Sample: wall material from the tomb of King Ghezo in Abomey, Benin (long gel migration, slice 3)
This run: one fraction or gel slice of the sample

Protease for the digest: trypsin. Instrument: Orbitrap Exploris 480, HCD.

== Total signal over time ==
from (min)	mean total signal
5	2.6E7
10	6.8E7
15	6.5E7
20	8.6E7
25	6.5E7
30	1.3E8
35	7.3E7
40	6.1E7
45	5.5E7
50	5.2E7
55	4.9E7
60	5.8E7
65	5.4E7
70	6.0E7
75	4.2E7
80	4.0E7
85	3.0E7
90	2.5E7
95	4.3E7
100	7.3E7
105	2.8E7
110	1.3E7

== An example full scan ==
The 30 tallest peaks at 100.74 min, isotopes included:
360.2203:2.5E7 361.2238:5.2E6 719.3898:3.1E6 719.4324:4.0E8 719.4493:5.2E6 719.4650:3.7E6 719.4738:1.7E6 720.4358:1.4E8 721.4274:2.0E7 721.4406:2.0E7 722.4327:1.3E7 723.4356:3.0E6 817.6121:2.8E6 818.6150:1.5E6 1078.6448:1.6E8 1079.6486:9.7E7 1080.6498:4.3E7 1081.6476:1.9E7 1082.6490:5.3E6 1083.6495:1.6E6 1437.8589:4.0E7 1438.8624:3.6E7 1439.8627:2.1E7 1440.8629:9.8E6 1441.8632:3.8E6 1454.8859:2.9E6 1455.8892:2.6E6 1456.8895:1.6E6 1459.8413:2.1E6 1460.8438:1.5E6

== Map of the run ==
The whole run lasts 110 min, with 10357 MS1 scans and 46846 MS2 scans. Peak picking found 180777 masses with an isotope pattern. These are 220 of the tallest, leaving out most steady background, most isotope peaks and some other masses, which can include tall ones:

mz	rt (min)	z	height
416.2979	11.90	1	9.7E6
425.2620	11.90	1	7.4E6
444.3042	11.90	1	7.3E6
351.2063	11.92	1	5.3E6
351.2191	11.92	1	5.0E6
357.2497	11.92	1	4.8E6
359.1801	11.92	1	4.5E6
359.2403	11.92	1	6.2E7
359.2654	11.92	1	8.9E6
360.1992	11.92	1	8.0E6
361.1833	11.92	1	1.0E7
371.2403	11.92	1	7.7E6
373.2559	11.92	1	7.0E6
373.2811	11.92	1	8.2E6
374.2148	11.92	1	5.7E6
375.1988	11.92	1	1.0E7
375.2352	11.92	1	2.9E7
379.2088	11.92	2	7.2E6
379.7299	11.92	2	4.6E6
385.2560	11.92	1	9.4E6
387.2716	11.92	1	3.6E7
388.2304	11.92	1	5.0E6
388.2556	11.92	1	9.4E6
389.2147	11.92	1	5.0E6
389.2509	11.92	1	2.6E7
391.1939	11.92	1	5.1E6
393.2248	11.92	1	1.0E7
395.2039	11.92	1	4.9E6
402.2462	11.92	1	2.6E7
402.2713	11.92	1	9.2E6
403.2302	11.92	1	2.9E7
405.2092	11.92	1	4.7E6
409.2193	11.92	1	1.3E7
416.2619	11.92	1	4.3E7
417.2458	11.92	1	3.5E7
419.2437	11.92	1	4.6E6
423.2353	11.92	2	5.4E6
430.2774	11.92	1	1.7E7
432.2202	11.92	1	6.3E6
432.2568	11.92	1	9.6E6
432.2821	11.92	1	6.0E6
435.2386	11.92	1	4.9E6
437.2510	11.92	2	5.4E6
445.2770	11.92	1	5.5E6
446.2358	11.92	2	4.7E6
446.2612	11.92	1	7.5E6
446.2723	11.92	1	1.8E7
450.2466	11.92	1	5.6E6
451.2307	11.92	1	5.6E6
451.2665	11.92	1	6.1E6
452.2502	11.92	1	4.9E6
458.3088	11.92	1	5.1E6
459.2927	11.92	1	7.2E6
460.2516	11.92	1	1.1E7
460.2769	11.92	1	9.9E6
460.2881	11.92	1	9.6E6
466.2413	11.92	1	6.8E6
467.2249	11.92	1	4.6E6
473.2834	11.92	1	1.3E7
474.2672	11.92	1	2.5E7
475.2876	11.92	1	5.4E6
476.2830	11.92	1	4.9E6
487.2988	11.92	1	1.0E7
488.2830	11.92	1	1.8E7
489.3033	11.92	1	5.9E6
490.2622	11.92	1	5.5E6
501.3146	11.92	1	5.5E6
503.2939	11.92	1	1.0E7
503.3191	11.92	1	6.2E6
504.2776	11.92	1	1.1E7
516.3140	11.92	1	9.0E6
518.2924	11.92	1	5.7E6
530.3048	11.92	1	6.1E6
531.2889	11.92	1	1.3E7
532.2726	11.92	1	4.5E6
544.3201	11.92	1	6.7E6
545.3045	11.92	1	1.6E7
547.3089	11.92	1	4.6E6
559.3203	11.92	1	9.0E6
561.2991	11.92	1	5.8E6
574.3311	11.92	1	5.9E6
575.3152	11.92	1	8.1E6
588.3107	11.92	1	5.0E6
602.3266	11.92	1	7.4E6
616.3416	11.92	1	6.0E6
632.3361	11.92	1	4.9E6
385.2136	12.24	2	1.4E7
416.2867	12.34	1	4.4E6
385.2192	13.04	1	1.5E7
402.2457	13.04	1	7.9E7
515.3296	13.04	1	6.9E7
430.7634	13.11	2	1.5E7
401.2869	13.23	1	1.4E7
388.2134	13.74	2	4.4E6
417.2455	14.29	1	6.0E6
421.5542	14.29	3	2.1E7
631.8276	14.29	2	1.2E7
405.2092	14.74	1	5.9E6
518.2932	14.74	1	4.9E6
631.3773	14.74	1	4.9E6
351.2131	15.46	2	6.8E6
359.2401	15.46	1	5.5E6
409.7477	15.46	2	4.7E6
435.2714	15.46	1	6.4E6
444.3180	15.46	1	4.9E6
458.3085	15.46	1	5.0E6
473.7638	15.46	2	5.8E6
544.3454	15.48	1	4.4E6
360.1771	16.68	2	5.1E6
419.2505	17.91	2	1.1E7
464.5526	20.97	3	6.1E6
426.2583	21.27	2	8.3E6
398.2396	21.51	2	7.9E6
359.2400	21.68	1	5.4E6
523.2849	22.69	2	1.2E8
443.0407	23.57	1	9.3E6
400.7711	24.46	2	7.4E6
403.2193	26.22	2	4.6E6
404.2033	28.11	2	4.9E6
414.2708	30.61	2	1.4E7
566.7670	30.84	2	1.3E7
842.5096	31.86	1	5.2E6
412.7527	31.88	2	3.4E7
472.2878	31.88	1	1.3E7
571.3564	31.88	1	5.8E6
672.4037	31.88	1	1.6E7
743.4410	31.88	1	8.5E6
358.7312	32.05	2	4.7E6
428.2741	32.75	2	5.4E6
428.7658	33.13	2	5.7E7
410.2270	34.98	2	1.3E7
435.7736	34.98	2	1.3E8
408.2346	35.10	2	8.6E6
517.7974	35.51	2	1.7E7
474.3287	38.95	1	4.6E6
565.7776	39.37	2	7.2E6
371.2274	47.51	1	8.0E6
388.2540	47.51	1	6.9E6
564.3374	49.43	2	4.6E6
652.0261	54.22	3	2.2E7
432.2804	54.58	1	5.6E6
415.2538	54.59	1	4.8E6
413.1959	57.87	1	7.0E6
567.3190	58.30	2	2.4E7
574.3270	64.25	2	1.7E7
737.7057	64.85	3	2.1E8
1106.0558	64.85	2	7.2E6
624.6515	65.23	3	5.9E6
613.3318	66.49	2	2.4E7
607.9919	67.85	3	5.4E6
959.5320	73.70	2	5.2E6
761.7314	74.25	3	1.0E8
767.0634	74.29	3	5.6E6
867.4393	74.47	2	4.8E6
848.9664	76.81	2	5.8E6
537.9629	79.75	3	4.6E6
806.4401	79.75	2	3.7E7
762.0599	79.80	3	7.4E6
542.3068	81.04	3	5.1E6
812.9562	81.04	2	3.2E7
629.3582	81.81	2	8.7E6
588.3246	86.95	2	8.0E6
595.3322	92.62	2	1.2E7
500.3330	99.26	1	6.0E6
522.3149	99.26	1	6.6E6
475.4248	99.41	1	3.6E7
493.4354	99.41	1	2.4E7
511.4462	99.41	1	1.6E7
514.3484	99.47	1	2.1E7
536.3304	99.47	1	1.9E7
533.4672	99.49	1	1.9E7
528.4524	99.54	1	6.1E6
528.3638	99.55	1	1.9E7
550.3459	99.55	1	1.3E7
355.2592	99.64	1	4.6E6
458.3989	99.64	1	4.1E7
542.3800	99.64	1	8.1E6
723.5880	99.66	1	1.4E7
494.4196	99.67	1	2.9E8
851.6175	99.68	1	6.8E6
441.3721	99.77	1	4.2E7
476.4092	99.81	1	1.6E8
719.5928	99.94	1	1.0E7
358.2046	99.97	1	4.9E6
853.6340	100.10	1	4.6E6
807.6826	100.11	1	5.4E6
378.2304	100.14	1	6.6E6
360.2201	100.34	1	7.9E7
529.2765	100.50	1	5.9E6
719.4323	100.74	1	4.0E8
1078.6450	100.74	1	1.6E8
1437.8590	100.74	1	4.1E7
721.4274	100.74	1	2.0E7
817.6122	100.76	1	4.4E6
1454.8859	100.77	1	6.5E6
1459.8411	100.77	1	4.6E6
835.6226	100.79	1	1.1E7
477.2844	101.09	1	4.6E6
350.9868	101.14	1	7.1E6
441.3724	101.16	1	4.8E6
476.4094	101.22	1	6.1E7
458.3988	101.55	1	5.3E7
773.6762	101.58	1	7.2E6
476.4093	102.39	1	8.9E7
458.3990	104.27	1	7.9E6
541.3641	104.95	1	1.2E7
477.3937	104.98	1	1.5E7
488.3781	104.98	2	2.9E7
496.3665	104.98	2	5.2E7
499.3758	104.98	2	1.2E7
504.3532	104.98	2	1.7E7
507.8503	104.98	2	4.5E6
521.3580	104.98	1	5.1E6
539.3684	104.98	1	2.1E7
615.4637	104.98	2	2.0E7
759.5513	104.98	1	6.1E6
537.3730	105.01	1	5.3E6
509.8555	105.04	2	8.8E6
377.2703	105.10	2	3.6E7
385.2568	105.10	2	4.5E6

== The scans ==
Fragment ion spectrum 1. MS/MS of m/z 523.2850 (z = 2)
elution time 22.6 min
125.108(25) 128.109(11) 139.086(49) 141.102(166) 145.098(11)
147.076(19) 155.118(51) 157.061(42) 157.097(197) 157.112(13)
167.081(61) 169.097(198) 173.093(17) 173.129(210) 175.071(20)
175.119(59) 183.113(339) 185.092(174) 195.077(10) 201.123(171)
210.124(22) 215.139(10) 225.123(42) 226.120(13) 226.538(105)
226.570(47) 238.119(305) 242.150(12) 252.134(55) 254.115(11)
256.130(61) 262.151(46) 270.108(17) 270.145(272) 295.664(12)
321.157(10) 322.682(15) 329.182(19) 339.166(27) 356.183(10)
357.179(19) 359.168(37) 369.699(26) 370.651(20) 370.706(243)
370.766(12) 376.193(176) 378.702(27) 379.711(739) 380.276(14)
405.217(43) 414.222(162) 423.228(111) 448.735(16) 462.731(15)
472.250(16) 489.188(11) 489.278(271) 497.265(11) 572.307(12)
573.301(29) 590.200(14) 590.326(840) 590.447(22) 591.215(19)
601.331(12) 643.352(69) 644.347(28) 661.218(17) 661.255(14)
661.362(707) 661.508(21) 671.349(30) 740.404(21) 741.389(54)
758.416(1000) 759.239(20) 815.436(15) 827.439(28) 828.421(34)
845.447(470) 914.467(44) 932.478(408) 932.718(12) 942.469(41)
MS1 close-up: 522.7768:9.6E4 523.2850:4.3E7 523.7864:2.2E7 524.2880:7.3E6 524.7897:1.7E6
Peak annotations: 141.102 [internal-PA-CO], 145.098 [internal-AT-CO], 147.076 [internal-SS-CO], 157.061 [internal-SS-H2O], 157.097 [internal-SP-CO], 167.081 [internal-SP-H2O], 169.097 [internal-PA], 173.093 [internal-AT], 173.129 [a2], 175.071 [internal-SS], 175.119 [y1], 183.113 [b2-H2O], 185.092 [internal-SP], 201.123 [b2], 215.139 [internal-TL], 238.119 [internal-SPA-H2O], 256.130 [internal-SPA], 262.151 [y2], 270.145 [b3-H2O], 295.664 [y5(2+)], 329.182 [internal-TLN], 357.179 [internal-SPAT], 359.168 [y3-NH3], 370.706 [y7-H2O(2+)], 376.193 [y3], 379.711 [y7(2+)], 414.222 [y8-H2O(2+)], 423.228 [y8(2+)], 472.250 [y4-NH3], 489.278 [y4], 573.301 [y5-NH3], 590.326 [y5], 643.352 [y6-H2O], 661.362 [y6], 740.404 [y7-H2O], 741.389 [y7-NH3], 758.416 [y7], 827.439 [y8-H2O], 828.421 [y8-NH3], 845.447 [y8], 914.467 [y9-H2O], 932.478 [y9]
Best match: LSSPATLNSR - 0.99

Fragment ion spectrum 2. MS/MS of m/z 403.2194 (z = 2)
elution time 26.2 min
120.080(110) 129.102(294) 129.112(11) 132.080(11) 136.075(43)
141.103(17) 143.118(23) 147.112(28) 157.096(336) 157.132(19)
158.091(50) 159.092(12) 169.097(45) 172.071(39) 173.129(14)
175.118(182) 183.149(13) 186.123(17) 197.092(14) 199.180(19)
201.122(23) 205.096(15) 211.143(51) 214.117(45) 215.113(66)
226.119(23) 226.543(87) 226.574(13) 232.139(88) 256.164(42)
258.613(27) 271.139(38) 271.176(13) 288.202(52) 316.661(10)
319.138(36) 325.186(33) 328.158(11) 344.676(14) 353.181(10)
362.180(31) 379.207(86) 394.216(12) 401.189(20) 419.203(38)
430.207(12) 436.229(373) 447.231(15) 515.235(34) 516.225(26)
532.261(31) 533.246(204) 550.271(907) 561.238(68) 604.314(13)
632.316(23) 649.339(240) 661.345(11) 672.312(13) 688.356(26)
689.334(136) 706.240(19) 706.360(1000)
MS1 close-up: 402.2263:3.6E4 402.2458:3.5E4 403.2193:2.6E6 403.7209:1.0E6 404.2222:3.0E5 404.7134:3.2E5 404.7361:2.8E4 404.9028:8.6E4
Peak annotations: 120.080 [immonium F], 129.102 [a2], 129.112 [immonium R], 157.096 [b2], 158.091 [y1-NH3], 172.071 [internal-NG], 175.118 [y1], 186.123 [internal-VN-CO], 205.096 [internal-GF], 214.117 [internal-VN], 215.113 [y2-NH3], 232.139 [y2], 256.164 [b3], 271.139 [internal-GVN], 316.661 [y6-NH3(2+)], 319.138 [internal-NGF], 328.158 [internal-GVNG], 353.181 [b4-NH3], 362.180 [y3-NH3], 379.207 [y3], 394.216 [precursor-H2O(2+)], 419.203 [y4-NH3], 436.229 [y4], 533.246 [y5-NH3], 550.271 [y5], 632.316 [y6-NH3], 649.339 [y6], 689.334 [y7-NH3], 706.360 [y7]
Best match: VGVNGFGR - 0.99

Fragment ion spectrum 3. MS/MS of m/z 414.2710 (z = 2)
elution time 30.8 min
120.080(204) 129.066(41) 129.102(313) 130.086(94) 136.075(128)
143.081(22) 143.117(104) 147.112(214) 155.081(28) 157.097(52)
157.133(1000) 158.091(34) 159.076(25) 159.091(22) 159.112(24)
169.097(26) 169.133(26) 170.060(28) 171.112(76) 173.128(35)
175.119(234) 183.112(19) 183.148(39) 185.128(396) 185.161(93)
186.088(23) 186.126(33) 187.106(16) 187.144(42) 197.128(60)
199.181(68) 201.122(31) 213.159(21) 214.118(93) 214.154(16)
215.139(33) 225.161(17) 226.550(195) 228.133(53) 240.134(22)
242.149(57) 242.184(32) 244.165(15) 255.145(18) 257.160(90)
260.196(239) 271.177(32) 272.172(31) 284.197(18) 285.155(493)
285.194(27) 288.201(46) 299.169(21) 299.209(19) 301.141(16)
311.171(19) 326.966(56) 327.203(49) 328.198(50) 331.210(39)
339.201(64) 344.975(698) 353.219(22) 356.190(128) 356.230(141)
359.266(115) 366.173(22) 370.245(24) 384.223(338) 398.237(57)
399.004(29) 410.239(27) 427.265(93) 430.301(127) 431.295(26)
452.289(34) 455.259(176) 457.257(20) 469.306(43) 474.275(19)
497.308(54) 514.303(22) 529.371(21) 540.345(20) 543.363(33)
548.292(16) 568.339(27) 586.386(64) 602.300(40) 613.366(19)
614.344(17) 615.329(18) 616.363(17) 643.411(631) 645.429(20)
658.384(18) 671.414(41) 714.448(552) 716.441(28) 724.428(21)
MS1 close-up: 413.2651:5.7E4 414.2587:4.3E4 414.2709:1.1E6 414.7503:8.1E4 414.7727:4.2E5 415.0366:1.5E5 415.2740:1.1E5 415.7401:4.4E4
Peak annotations: 129.102 [y1-H2O], 130.086 [y1-NH3], 147.112 [y1], 157.133 [a2], 185.128 [b2], 186.088 [internal-AGG], 214.118 [internal-GGV], 214.154 [a3], 228.133 [internal-GVA], 242.149 [b3], 242.184 [y2-H2O], 260.196 [y2], 271.177 [a4], 284.197 [internal-AVI], 285.155 [internal-AGGV], 299.169 [b4], 327.203 [internal-GVAV], 359.266 [y3], 370.245 [a5], 398.237 [b5], 430.301 [y4], 529.371 [y5], 540.345 [a7], 568.339 [b7], 586.386 [y6], 643.411 [y7], 714.448 [y8]
Best match: LAGGVAVIK - 0.99

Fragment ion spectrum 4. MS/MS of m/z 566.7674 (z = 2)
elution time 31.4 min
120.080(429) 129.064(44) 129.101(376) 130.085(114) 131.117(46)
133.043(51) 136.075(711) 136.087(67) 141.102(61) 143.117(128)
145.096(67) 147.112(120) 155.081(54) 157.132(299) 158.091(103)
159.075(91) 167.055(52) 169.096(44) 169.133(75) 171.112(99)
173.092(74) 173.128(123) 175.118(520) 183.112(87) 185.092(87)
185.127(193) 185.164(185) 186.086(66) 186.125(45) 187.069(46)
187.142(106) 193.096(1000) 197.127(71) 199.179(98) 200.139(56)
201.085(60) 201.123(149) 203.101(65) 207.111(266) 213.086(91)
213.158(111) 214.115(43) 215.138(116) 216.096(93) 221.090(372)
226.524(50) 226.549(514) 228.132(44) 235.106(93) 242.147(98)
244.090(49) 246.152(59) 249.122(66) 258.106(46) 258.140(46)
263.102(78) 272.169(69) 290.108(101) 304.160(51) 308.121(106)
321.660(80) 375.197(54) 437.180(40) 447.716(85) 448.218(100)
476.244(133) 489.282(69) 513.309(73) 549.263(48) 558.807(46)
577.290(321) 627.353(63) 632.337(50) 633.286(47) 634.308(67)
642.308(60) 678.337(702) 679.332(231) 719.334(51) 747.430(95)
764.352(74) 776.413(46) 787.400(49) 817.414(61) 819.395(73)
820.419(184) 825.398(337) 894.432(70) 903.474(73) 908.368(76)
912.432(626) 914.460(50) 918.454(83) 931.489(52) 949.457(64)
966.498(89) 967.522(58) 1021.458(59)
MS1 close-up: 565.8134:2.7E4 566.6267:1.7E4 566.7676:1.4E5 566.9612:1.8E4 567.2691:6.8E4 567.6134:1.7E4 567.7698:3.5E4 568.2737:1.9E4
Peak annotations: 120.080 [immonium F], 136.075 [immonium Y], 145.096 [internal-TA-CO], 155.081 [internal-TA-H2O], 158.091 [y1-NH3], 173.092 [internal-TA], 175.118 [y1], 185.092 [internal-TT-H2O], 193.096 [a2], 201.085 [internal-AE], 203.101 [internal-TT], 207.111 [internal-SF-CO], 221.090 [b2], 235.106 [internal-SF], 249.122 [internal-FT], 290.108 [b3-H2O], 304.160 [y2], 308.121 [b3], 375.197 [y3], 437.180 [b4-H2O], 447.716 [y8-H2O(2+)], 476.244 [y4], 577.290 [y5], 678.337 [y6], 825.398 [y7], 894.432 [y8-H2O], 912.432 [y8]
Best match: GYSFTTTAER - 0.99

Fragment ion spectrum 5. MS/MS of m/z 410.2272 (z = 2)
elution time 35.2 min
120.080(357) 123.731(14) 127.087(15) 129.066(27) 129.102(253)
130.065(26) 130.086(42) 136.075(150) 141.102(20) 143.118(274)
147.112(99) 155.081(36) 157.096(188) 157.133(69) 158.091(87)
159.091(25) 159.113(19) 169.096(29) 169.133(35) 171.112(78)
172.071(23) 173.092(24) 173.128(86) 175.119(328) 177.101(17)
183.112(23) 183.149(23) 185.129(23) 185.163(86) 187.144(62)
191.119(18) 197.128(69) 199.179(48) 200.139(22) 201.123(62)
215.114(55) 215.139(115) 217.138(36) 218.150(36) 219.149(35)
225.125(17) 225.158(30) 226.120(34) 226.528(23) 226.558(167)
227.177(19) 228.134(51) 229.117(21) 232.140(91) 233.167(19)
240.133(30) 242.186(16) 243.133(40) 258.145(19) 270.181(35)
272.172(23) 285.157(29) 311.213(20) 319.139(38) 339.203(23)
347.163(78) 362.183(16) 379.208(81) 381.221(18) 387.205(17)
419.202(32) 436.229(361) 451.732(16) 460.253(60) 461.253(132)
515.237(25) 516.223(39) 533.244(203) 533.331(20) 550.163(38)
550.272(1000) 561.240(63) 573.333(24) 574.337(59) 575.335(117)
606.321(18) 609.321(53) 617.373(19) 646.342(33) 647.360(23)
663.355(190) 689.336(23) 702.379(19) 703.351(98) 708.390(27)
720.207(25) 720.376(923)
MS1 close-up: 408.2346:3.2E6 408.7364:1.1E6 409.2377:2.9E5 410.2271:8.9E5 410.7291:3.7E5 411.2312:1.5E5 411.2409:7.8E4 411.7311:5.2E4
Peak annotations: 120.080 [immonium F], 129.102 [a2], 143.118 [internal-GI-CO], 157.096 [b2], 158.091 [y1-NH3], 171.112 [internal-GI], 172.071 [internal-NG], 175.119 [y1], 200.139 [internal-IN-CO], 215.114 [y2-NH3], 228.134 [internal-IN], 232.140 [y2], 242.186 [a3], 270.181 [b3], 285.157 [internal-GIN], 319.139 [internal-NGF], 362.183 [y3-NH3], 379.208 [y3], 419.202 [y4-NH3], 436.229 [y4], 533.244 [y5-NH3], 550.272 [y5], 663.355 [y6], 703.351 [y7-NH3], 720.376 [y7]
Best match: VGINGFGR - 0.99

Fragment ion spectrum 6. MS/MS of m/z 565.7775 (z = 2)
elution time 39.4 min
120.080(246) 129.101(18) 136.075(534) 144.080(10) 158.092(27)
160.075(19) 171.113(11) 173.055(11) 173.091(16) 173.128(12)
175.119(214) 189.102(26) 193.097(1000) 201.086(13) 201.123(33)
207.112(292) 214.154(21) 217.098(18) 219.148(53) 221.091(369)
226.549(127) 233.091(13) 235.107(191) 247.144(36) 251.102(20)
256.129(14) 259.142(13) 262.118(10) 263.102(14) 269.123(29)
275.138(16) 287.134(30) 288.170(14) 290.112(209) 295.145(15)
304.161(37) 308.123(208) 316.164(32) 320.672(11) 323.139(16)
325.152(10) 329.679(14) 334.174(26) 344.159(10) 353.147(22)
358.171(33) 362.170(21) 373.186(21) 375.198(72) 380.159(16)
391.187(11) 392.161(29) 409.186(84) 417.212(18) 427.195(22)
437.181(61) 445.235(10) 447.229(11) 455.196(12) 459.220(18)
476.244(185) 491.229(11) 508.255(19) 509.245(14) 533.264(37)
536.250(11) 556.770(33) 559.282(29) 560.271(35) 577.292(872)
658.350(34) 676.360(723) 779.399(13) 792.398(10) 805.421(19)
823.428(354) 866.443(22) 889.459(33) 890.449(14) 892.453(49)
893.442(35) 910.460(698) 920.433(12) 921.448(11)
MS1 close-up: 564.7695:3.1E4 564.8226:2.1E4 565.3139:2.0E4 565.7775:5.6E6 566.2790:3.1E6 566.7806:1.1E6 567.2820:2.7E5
Peak annotations: 120.080 [immonium F], 136.075 [immonium Y], 158.092 [y1-NH3], 173.091 [internal-TA], 173.128 [internal-VT-CO], 175.119 [y1], 193.097 [a2], 201.086 [internal-AE], 201.123 [internal-VT], 207.112 [internal-SF-CO], 217.098 [internal-SF-H2O], 219.148 [internal-FV-CO], 221.091 [b2], 233.091 [internal-YS-H2O], 235.107 [internal-SF], 247.144 [internal-FV], 251.102 [internal-YS], 287.134 [y2-NH3], 290.112 [b3-H2O], 304.161 [y2], 308.123 [b3], 316.164 [internal-SFV-H2O], 329.679 [y6-H2O(2+)], 334.174 [internal-SFV], 358.171 [y3-NH3], 375.198 [y3], 427.195 [a4], 437.181 [b4-H2O], 455.196 [b4], 459.220 [y4-NH3], 476.244 [y4], 536.250 [b5-H2O], 556.770 [precursor-H2O(2+)], 559.282 [y5-H2O], 560.271 [y5-NH3], 577.292 [y5], 658.350 [y6-H2O], 676.360 [y6], 805.421 [y7-H2O], 823.428 [y7], 892.453 [y8-H2O], 910.460 [y8]
Best match: GYSFVTTAER - 0.99

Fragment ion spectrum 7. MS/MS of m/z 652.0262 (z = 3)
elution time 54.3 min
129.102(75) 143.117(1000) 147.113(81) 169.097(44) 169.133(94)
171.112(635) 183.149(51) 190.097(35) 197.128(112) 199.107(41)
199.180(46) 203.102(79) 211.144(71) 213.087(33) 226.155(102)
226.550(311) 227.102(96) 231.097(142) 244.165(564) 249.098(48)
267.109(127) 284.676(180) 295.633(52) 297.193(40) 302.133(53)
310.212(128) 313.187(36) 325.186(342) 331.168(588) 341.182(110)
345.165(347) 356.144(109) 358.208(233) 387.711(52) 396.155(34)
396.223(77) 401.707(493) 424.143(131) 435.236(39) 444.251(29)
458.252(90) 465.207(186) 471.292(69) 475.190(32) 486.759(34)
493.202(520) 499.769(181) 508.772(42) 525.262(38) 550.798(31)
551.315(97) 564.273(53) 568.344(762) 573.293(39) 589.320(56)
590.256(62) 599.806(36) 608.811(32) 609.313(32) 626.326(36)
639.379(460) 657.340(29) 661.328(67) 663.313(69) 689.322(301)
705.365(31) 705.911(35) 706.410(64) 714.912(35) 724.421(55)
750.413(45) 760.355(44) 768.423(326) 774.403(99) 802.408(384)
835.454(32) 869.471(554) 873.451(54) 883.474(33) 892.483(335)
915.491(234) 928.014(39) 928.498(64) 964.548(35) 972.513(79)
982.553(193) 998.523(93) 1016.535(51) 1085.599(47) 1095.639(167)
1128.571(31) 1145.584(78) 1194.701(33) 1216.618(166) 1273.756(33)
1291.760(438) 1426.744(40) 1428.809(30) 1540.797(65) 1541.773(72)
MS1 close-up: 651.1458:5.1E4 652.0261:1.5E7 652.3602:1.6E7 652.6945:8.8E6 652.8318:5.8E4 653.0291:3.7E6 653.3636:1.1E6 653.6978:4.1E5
Peak annotations: 129.102 [y1-H2O], 143.117 [a2], 147.113 [y1], 169.097 [internal-AP], 169.133 [internal-PV-CO], 171.112 [b2], 183.149 [internal-PL-CO], 197.128 [internal-PV], 199.107 [internal-PE-CO], 203.102 [internal-TE-CO], 211.144 [internal-PL], 213.087 [internal-TE-H2O], 226.155 [y2-H2O], 227.102 [internal-PE], 231.097 [internal-TE], 244.165 [y2], 249.098 [internal-EH-H2O], 267.109 [internal-EH], 284.676 [y5(2+)], 302.133 [internal-TEA], 310.212 [internal-PVL], 325.186 [internal-PLN], 341.182 [y3-NH3], 356.144 [internal-PEE], 358.208 [y3], 396.223 [internal-APLN], 435.236 [y8(2+)], 471.292 [y4], 486.759 [b9(2+)], 493.202 [internal-PEEH], 551.315 [y5-NH3], 568.344 [y5], 590.256 [internal-PEEHP], 639.379 [y6], 663.313 [b6], 689.322 [internal-PEEHPV], 705.911 [y13-H2O(2+)], 714.912 [y13(2+)], 750.413 [y7-H2O], 760.355 [b7], 768.423 [y7], 869.471 [y8], 883.474 [y16-H2O(2+)], 892.483 [y16(2+)], 964.548 [y9-H2O], 972.513 [b9], 982.553 [y9], 1085.599 [b10], 1095.639 [y10], 1194.701 [y11], 1273.756 [y12-H2O], 1291.760 [y12], 1428.809 [y13]
Best match: VAPEEHPVLLTEAPLNPK - 0.75; else VAPEEHPVLLTEAPINPK - 0.25

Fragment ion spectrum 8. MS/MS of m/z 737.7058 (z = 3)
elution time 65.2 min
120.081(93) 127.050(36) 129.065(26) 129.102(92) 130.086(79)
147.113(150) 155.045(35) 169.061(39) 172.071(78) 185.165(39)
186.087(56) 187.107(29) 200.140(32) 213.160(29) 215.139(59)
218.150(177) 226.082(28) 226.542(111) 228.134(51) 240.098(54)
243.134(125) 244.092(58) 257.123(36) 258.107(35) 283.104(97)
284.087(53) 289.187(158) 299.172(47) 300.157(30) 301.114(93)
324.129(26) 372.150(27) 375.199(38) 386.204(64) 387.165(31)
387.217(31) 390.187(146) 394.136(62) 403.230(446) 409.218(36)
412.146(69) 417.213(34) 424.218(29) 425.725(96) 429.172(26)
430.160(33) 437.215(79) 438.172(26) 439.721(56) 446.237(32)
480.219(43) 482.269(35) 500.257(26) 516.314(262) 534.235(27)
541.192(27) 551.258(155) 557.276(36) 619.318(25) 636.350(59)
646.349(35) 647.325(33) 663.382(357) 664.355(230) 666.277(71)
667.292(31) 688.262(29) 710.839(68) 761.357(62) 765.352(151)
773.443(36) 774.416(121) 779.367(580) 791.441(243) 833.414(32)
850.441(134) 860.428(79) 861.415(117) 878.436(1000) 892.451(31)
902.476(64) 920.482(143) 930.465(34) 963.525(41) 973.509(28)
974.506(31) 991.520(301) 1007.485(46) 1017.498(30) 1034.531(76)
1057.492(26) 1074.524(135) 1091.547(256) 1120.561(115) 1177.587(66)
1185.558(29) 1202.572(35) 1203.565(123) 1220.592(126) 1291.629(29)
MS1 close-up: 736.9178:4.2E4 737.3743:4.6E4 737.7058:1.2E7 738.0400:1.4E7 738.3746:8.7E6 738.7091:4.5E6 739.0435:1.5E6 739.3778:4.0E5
Peak annotations: 120.081 [immonium F], 129.102 [y1-H2O], 130.086 [y1-NH3], 147.113 [y1], 172.071 [internal-GN], 185.165 [internal-VL-CO], 186.087 [internal-NA], 200.140 [y2-H2O], 213.160 [internal-VL], 215.139 [internal-LE-CO], 218.150 [y2], 226.082 [internal-NE-H2O], 228.134 [internal-NI], 240.098 [internal-EQ-H2O], 243.134 [internal-LE], 244.092 [internal-NE], 257.123 [internal-NAA], 258.107 [internal-EQ], 283.104 [internal-EGN-H2O], 289.187 [y3], 299.172 [internal-INA], 300.157 [b3], 301.114 [internal-EGN], 324.129 [internal-GEH], 372.150 [internal-NEQ], 375.199 [internal-FIN], 386.204 [y4-NH3], 390.187 [b7(2+)], 403.230 [y4], 409.218 [a4], 429.172 [internal-GNEQ], 430.160 [internal-EGNE], 437.215 [b4], 438.172 [internal-GEHN], 439.721 [b8(2+)], 446.237 [internal-FINA], 480.219 [internal-HNID], 516.314 [y5], 534.235 [b5-NH3], 551.258 [b5], 646.349 [y6-NH3], 663.382 [y6], 710.839 [b13(2+)], 761.357 [b7-H2O], 774.416 [y7-NH3], 779.367 [b7], 791.441 [y7], 850.441 [a8], 860.428 [b8-H2O], 861.415 [b8-NH3], 878.436 [b8], 902.476 [y8-H2O], 920.482 [y8], 963.525 [a9], 973.509 [b9-H2O], 974.506 [b9-H2O 13C], 991.520 [b9], 1017.498 [y9-NH3], 1034.531 [y9], 1074.524 [y10-NH3], 1091.547 [y10], 1120.561 [b10], 1177.587 [b11], 1202.572 [y11-H2O], 1203.565 [y11-NH3], 1220.592 [y11], 1291.629 [b12]
Best match: LGEHNIDVLEGNEQFINAAK - 0.99

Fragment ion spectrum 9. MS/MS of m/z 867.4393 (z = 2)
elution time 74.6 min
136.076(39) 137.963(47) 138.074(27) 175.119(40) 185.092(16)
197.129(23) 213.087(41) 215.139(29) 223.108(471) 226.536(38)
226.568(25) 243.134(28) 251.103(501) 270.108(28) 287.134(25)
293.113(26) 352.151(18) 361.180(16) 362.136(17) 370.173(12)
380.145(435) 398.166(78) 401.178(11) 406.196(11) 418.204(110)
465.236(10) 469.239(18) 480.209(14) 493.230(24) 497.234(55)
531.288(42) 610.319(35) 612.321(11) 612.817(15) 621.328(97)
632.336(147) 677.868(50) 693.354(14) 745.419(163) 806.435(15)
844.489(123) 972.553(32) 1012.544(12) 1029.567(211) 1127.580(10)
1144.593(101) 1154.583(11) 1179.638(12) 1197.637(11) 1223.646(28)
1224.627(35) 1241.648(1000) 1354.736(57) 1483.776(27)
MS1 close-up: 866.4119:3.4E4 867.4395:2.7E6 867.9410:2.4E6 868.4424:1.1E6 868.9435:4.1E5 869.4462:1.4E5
Peak annotations: 136.076 [immonium Y], 175.119 [y1], 185.092 [internal-PD-CO], 197.129 [internal-IT-H2O], 213.087 [internal-PD], 215.139 [internal-IT], 223.108 [a2], 243.134 [internal-EL], 251.103 [b2], 270.108 [internal-PDG], 287.134 [y2-NH3], 293.113 [internal-YE], 352.151 [a3], 361.180 [y3], 362.136 [b3-H2O], 380.145 [b3], 398.166 [internal-PDGQ], 401.178 [y4-NH3], 406.196 [internal-YEL], 418.204 [y4], 465.236 [a4], 493.230 [b4], 497.234 [internal-PDGQV], 531.288 [y5], 610.319 [internal-PDGQVI], 612.321 [y12-H2O(2+)], 612.817 [y12-NH3(2+)], 621.328 [y12(2+)], 632.336 [y6], 677.868 [y13(2+)], 745.419 [y7], 844.489 [y8], 972.553 [y9], 1012.544 [y10-NH3], 1029.567 [y10], 1144.593 [y11], 1223.646 [y12-H2O], 1224.627 [y12-NH3], 1241.648 [y12], 1354.736 [y13], 1483.776 [y14]
Best match: SYELPDGQVITIGGER - 0.99

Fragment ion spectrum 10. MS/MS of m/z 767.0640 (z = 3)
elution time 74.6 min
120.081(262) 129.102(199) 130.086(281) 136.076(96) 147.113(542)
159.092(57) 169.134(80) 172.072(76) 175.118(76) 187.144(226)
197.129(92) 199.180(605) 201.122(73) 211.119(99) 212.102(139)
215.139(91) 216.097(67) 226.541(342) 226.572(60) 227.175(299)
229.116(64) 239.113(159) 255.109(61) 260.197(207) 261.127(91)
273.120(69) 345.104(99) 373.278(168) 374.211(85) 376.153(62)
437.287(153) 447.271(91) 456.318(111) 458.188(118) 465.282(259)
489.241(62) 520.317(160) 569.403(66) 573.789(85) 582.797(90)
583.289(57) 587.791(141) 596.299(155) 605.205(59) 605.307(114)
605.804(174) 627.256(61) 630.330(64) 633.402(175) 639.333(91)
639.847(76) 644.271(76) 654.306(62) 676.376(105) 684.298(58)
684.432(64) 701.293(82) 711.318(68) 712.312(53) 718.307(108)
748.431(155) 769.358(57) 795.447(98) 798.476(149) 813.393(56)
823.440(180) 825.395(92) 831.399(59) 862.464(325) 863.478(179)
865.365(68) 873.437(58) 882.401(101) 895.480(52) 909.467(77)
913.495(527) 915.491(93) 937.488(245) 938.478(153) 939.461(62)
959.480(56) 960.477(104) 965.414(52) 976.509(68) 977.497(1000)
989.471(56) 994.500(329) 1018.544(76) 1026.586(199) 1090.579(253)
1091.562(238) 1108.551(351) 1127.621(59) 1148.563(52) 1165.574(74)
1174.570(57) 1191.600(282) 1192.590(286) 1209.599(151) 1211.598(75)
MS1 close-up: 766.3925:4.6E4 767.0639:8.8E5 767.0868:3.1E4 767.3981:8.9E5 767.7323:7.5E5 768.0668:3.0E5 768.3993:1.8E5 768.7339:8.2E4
Peak annotations: 120.081 [immonium F], 129.102 [y1-H2O], 130.086 [y1-NH3], 147.113 [y1], 172.072 [internal-NG], 187.144 [y3(2+)], 197.129 [internal-IT-H2O], 199.180 [a2], 201.122 [internal-LD-CO], 211.119 [internal-TH-CO], 212.102 [internal-PN], 215.139 [internal-IT], 216.097 [internal-NT], 227.175 [b2], 229.116 [internal-LD], 239.113 [internal-TH], 255.109 [internal-GNT-H2O], 260.197 [y2], 261.127 [internal-IM(+15.99)], 273.120 [internal-GNT], 345.104 [internal-DND], 373.278 [y3], 374.211 [internal-IM(+15.99)L], 376.153 [internal-DIM(+15.99)], 437.287 [a4], 447.271 [b4-H2O], 456.318 [y4-CH4SO], 458.188 [internal-LDND], 465.282 [b4], 489.241 [b9-NH3(2+)], 520.317 [y4], 569.403 [y5-CH4SO], 596.299 [b11-H2O(2+)], 605.307 [b11(2+)], 633.402 [y5], 676.376 [b6], 684.432 [y6-CH4SO], 748.431 [y6], 795.447 [a7], 798.476 [y7-CH4SO], 823.440 [b7], 862.464 [y7], 913.495 [y8-CH4SO], 937.488 [b8], 959.480 [y8-H2O], 960.477 [y8-NH3], 976.509 [b9-H2O], 977.497 [y8], 994.500 [b9], 1026.586 [y9-CH4SO], 1090.579 [y9], 1108.551 [b10], 1127.621 [y10-CH4SO], 1191.600 [b11-H2O], 1209.599 [b11]
Best match: IITHPNFNGNTLDNDIM(+15.99)LIK - 0.99

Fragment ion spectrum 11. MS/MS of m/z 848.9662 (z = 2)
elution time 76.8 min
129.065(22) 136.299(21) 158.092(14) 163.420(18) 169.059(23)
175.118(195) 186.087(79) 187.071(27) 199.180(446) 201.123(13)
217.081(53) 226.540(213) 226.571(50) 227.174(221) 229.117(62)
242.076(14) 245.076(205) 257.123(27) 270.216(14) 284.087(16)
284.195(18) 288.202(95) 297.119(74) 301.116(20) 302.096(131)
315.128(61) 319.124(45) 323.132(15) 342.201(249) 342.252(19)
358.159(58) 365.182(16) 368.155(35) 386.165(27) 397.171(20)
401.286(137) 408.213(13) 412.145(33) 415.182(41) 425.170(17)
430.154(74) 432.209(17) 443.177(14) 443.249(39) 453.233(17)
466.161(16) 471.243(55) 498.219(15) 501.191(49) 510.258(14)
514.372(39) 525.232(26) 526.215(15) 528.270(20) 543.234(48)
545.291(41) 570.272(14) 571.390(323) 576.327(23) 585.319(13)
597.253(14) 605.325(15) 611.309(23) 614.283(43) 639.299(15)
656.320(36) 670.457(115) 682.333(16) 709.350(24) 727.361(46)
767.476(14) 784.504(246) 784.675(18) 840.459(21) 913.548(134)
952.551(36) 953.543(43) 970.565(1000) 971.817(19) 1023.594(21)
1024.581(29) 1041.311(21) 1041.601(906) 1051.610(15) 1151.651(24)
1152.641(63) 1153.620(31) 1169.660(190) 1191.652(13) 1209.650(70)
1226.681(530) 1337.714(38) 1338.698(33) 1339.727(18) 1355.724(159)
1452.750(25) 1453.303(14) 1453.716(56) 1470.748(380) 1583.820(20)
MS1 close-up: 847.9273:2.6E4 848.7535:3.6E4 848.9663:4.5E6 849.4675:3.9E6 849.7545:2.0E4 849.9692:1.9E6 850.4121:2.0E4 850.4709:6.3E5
Peak annotations: 129.065 [internal-AG], 158.092 [y1-NH3], 169.059 [internal-EG-H2O], 175.118 [y1], 186.087 [internal-GQ], 187.071 [internal-EG], 199.180 [a2], 201.123 [internal-LD-CO], 217.081 [internal-DE-CO], 227.174 [b2], 229.117 [internal-LD], 245.076 [internal-DE], 257.123 [internal-GQA], 284.087 [internal-DEG-H2O], 284.195 [internal-GLL], 288.202 [y2], 297.119 [internal-EGQ-H2O], 301.116 [internal-GEN], 302.096 [internal-DEG], 315.128 [internal-EGQ], 342.201 [b3], 358.159 [internal-LDE], 386.165 [internal-EGQA], 401.286 [y3], 415.182 [internal-LDEG], 430.154 [internal-DEGQ], 443.249 [a4], 453.233 [b4-H2O], 471.243 [b4], 510.258 [b5-H2O], 514.372 [y4], 528.270 [b5], 571.390 [y5], 576.327 [y11-H2O(2+)], 605.325 [y12-NH3(2+)], 639.299 [b6-NH3], 656.320 [b6], 670.457 [y6], 709.350 [b7-H2O], 727.361 [b7], 767.476 [y7-NH3], 784.504 [y7], 913.548 [y8], 952.551 [y9-H2O], 953.543 [y9-NH3], 970.565 [y9], 1023.594 [y10-H2O], 1024.581 [y10-NH3], 1041.601 [y10], 1151.651 [y11-H2O], 1152.641 [y11-NH3], 1169.660 [y11], 1209.650 [y12-NH3], 1226.681 [y12], 1337.714 [y13-H2O], 1338.698 [y13-NH3], 1355.724 [y13], 1452.750 [y14-H2O], 1453.716 [y14-NH3], 1470.748 [y14], 1583.820 [y15]
Best match: LLDEGQAGENVGLLLR - 0.99

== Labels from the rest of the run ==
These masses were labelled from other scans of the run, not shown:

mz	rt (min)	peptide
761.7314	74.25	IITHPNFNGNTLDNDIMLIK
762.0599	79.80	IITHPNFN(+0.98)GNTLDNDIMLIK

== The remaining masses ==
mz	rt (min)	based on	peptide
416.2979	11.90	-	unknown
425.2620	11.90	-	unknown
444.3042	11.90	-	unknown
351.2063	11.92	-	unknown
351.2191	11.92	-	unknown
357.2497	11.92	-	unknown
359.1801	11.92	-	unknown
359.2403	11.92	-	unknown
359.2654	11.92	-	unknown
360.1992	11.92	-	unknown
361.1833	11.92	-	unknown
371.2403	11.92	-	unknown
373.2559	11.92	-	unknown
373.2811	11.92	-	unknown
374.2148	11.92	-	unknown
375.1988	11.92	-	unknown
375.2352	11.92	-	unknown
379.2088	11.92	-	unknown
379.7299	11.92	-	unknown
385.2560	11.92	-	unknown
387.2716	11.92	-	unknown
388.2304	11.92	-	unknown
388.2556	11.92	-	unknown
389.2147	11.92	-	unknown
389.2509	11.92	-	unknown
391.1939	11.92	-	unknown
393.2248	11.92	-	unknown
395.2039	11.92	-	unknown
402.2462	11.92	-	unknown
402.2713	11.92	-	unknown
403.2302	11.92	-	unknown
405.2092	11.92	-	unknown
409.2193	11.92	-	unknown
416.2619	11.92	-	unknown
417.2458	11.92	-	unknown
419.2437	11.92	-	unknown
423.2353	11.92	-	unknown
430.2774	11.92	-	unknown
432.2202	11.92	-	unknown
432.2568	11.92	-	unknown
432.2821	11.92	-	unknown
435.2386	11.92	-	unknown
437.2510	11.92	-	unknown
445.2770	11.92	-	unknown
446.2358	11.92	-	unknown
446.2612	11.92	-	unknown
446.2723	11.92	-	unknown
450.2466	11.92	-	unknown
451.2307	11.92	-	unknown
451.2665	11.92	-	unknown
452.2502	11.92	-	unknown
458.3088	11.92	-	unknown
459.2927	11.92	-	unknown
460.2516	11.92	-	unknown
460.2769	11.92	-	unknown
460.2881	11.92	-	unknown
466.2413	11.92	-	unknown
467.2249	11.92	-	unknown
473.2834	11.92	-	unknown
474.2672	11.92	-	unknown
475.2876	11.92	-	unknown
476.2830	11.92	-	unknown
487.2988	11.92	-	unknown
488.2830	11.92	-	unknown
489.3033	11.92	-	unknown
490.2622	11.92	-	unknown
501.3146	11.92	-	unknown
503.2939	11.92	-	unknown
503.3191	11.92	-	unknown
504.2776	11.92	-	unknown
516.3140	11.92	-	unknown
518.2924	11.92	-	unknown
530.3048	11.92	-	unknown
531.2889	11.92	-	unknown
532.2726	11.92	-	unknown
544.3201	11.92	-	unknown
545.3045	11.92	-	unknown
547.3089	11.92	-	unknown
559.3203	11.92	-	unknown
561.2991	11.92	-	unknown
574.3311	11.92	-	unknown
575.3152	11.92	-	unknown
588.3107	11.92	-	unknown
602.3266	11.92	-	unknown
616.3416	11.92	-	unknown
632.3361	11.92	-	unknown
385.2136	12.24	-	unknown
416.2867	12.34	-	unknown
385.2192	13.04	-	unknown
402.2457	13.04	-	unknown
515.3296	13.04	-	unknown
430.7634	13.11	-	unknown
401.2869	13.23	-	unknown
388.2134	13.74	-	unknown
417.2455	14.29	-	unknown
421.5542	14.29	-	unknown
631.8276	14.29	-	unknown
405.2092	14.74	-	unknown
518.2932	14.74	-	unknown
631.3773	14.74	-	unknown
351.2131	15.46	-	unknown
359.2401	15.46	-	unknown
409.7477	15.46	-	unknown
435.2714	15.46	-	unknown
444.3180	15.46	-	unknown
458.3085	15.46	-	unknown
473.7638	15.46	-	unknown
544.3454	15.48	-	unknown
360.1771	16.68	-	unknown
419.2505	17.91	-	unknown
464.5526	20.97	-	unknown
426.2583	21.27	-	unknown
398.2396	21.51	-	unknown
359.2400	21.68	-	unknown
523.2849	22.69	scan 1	LSSPATLNSR
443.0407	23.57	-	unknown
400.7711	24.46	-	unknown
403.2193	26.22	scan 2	VGVNGFGR
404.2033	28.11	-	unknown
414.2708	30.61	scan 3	LAGGVAVIK
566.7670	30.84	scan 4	GYSFTTTAER
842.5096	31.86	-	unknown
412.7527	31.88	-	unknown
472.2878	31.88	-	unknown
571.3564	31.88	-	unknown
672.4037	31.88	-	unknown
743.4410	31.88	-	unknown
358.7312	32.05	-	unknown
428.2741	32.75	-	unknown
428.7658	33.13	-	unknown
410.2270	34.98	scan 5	VGINGFGR
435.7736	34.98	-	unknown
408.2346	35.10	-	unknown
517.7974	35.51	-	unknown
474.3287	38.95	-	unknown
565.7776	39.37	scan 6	GYSFVTTAER
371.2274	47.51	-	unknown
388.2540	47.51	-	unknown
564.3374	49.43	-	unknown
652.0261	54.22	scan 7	VAPEEHPVLLTEAPLNPK (I or L uncertain)
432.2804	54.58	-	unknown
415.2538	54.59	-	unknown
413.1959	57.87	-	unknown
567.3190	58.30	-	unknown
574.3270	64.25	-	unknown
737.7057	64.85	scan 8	LGEHNIDVLEGNEQFINAAK
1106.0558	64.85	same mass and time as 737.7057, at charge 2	LGEHNIDVLEGNEQFINAAK
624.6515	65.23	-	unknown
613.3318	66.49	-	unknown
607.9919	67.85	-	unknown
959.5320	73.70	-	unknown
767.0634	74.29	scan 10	IITHPNFNGNTLDNDIM(+15.99)LIK
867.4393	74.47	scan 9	SYELPDGQVITIGGER
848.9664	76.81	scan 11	LLDEGQAGENVGLLLR
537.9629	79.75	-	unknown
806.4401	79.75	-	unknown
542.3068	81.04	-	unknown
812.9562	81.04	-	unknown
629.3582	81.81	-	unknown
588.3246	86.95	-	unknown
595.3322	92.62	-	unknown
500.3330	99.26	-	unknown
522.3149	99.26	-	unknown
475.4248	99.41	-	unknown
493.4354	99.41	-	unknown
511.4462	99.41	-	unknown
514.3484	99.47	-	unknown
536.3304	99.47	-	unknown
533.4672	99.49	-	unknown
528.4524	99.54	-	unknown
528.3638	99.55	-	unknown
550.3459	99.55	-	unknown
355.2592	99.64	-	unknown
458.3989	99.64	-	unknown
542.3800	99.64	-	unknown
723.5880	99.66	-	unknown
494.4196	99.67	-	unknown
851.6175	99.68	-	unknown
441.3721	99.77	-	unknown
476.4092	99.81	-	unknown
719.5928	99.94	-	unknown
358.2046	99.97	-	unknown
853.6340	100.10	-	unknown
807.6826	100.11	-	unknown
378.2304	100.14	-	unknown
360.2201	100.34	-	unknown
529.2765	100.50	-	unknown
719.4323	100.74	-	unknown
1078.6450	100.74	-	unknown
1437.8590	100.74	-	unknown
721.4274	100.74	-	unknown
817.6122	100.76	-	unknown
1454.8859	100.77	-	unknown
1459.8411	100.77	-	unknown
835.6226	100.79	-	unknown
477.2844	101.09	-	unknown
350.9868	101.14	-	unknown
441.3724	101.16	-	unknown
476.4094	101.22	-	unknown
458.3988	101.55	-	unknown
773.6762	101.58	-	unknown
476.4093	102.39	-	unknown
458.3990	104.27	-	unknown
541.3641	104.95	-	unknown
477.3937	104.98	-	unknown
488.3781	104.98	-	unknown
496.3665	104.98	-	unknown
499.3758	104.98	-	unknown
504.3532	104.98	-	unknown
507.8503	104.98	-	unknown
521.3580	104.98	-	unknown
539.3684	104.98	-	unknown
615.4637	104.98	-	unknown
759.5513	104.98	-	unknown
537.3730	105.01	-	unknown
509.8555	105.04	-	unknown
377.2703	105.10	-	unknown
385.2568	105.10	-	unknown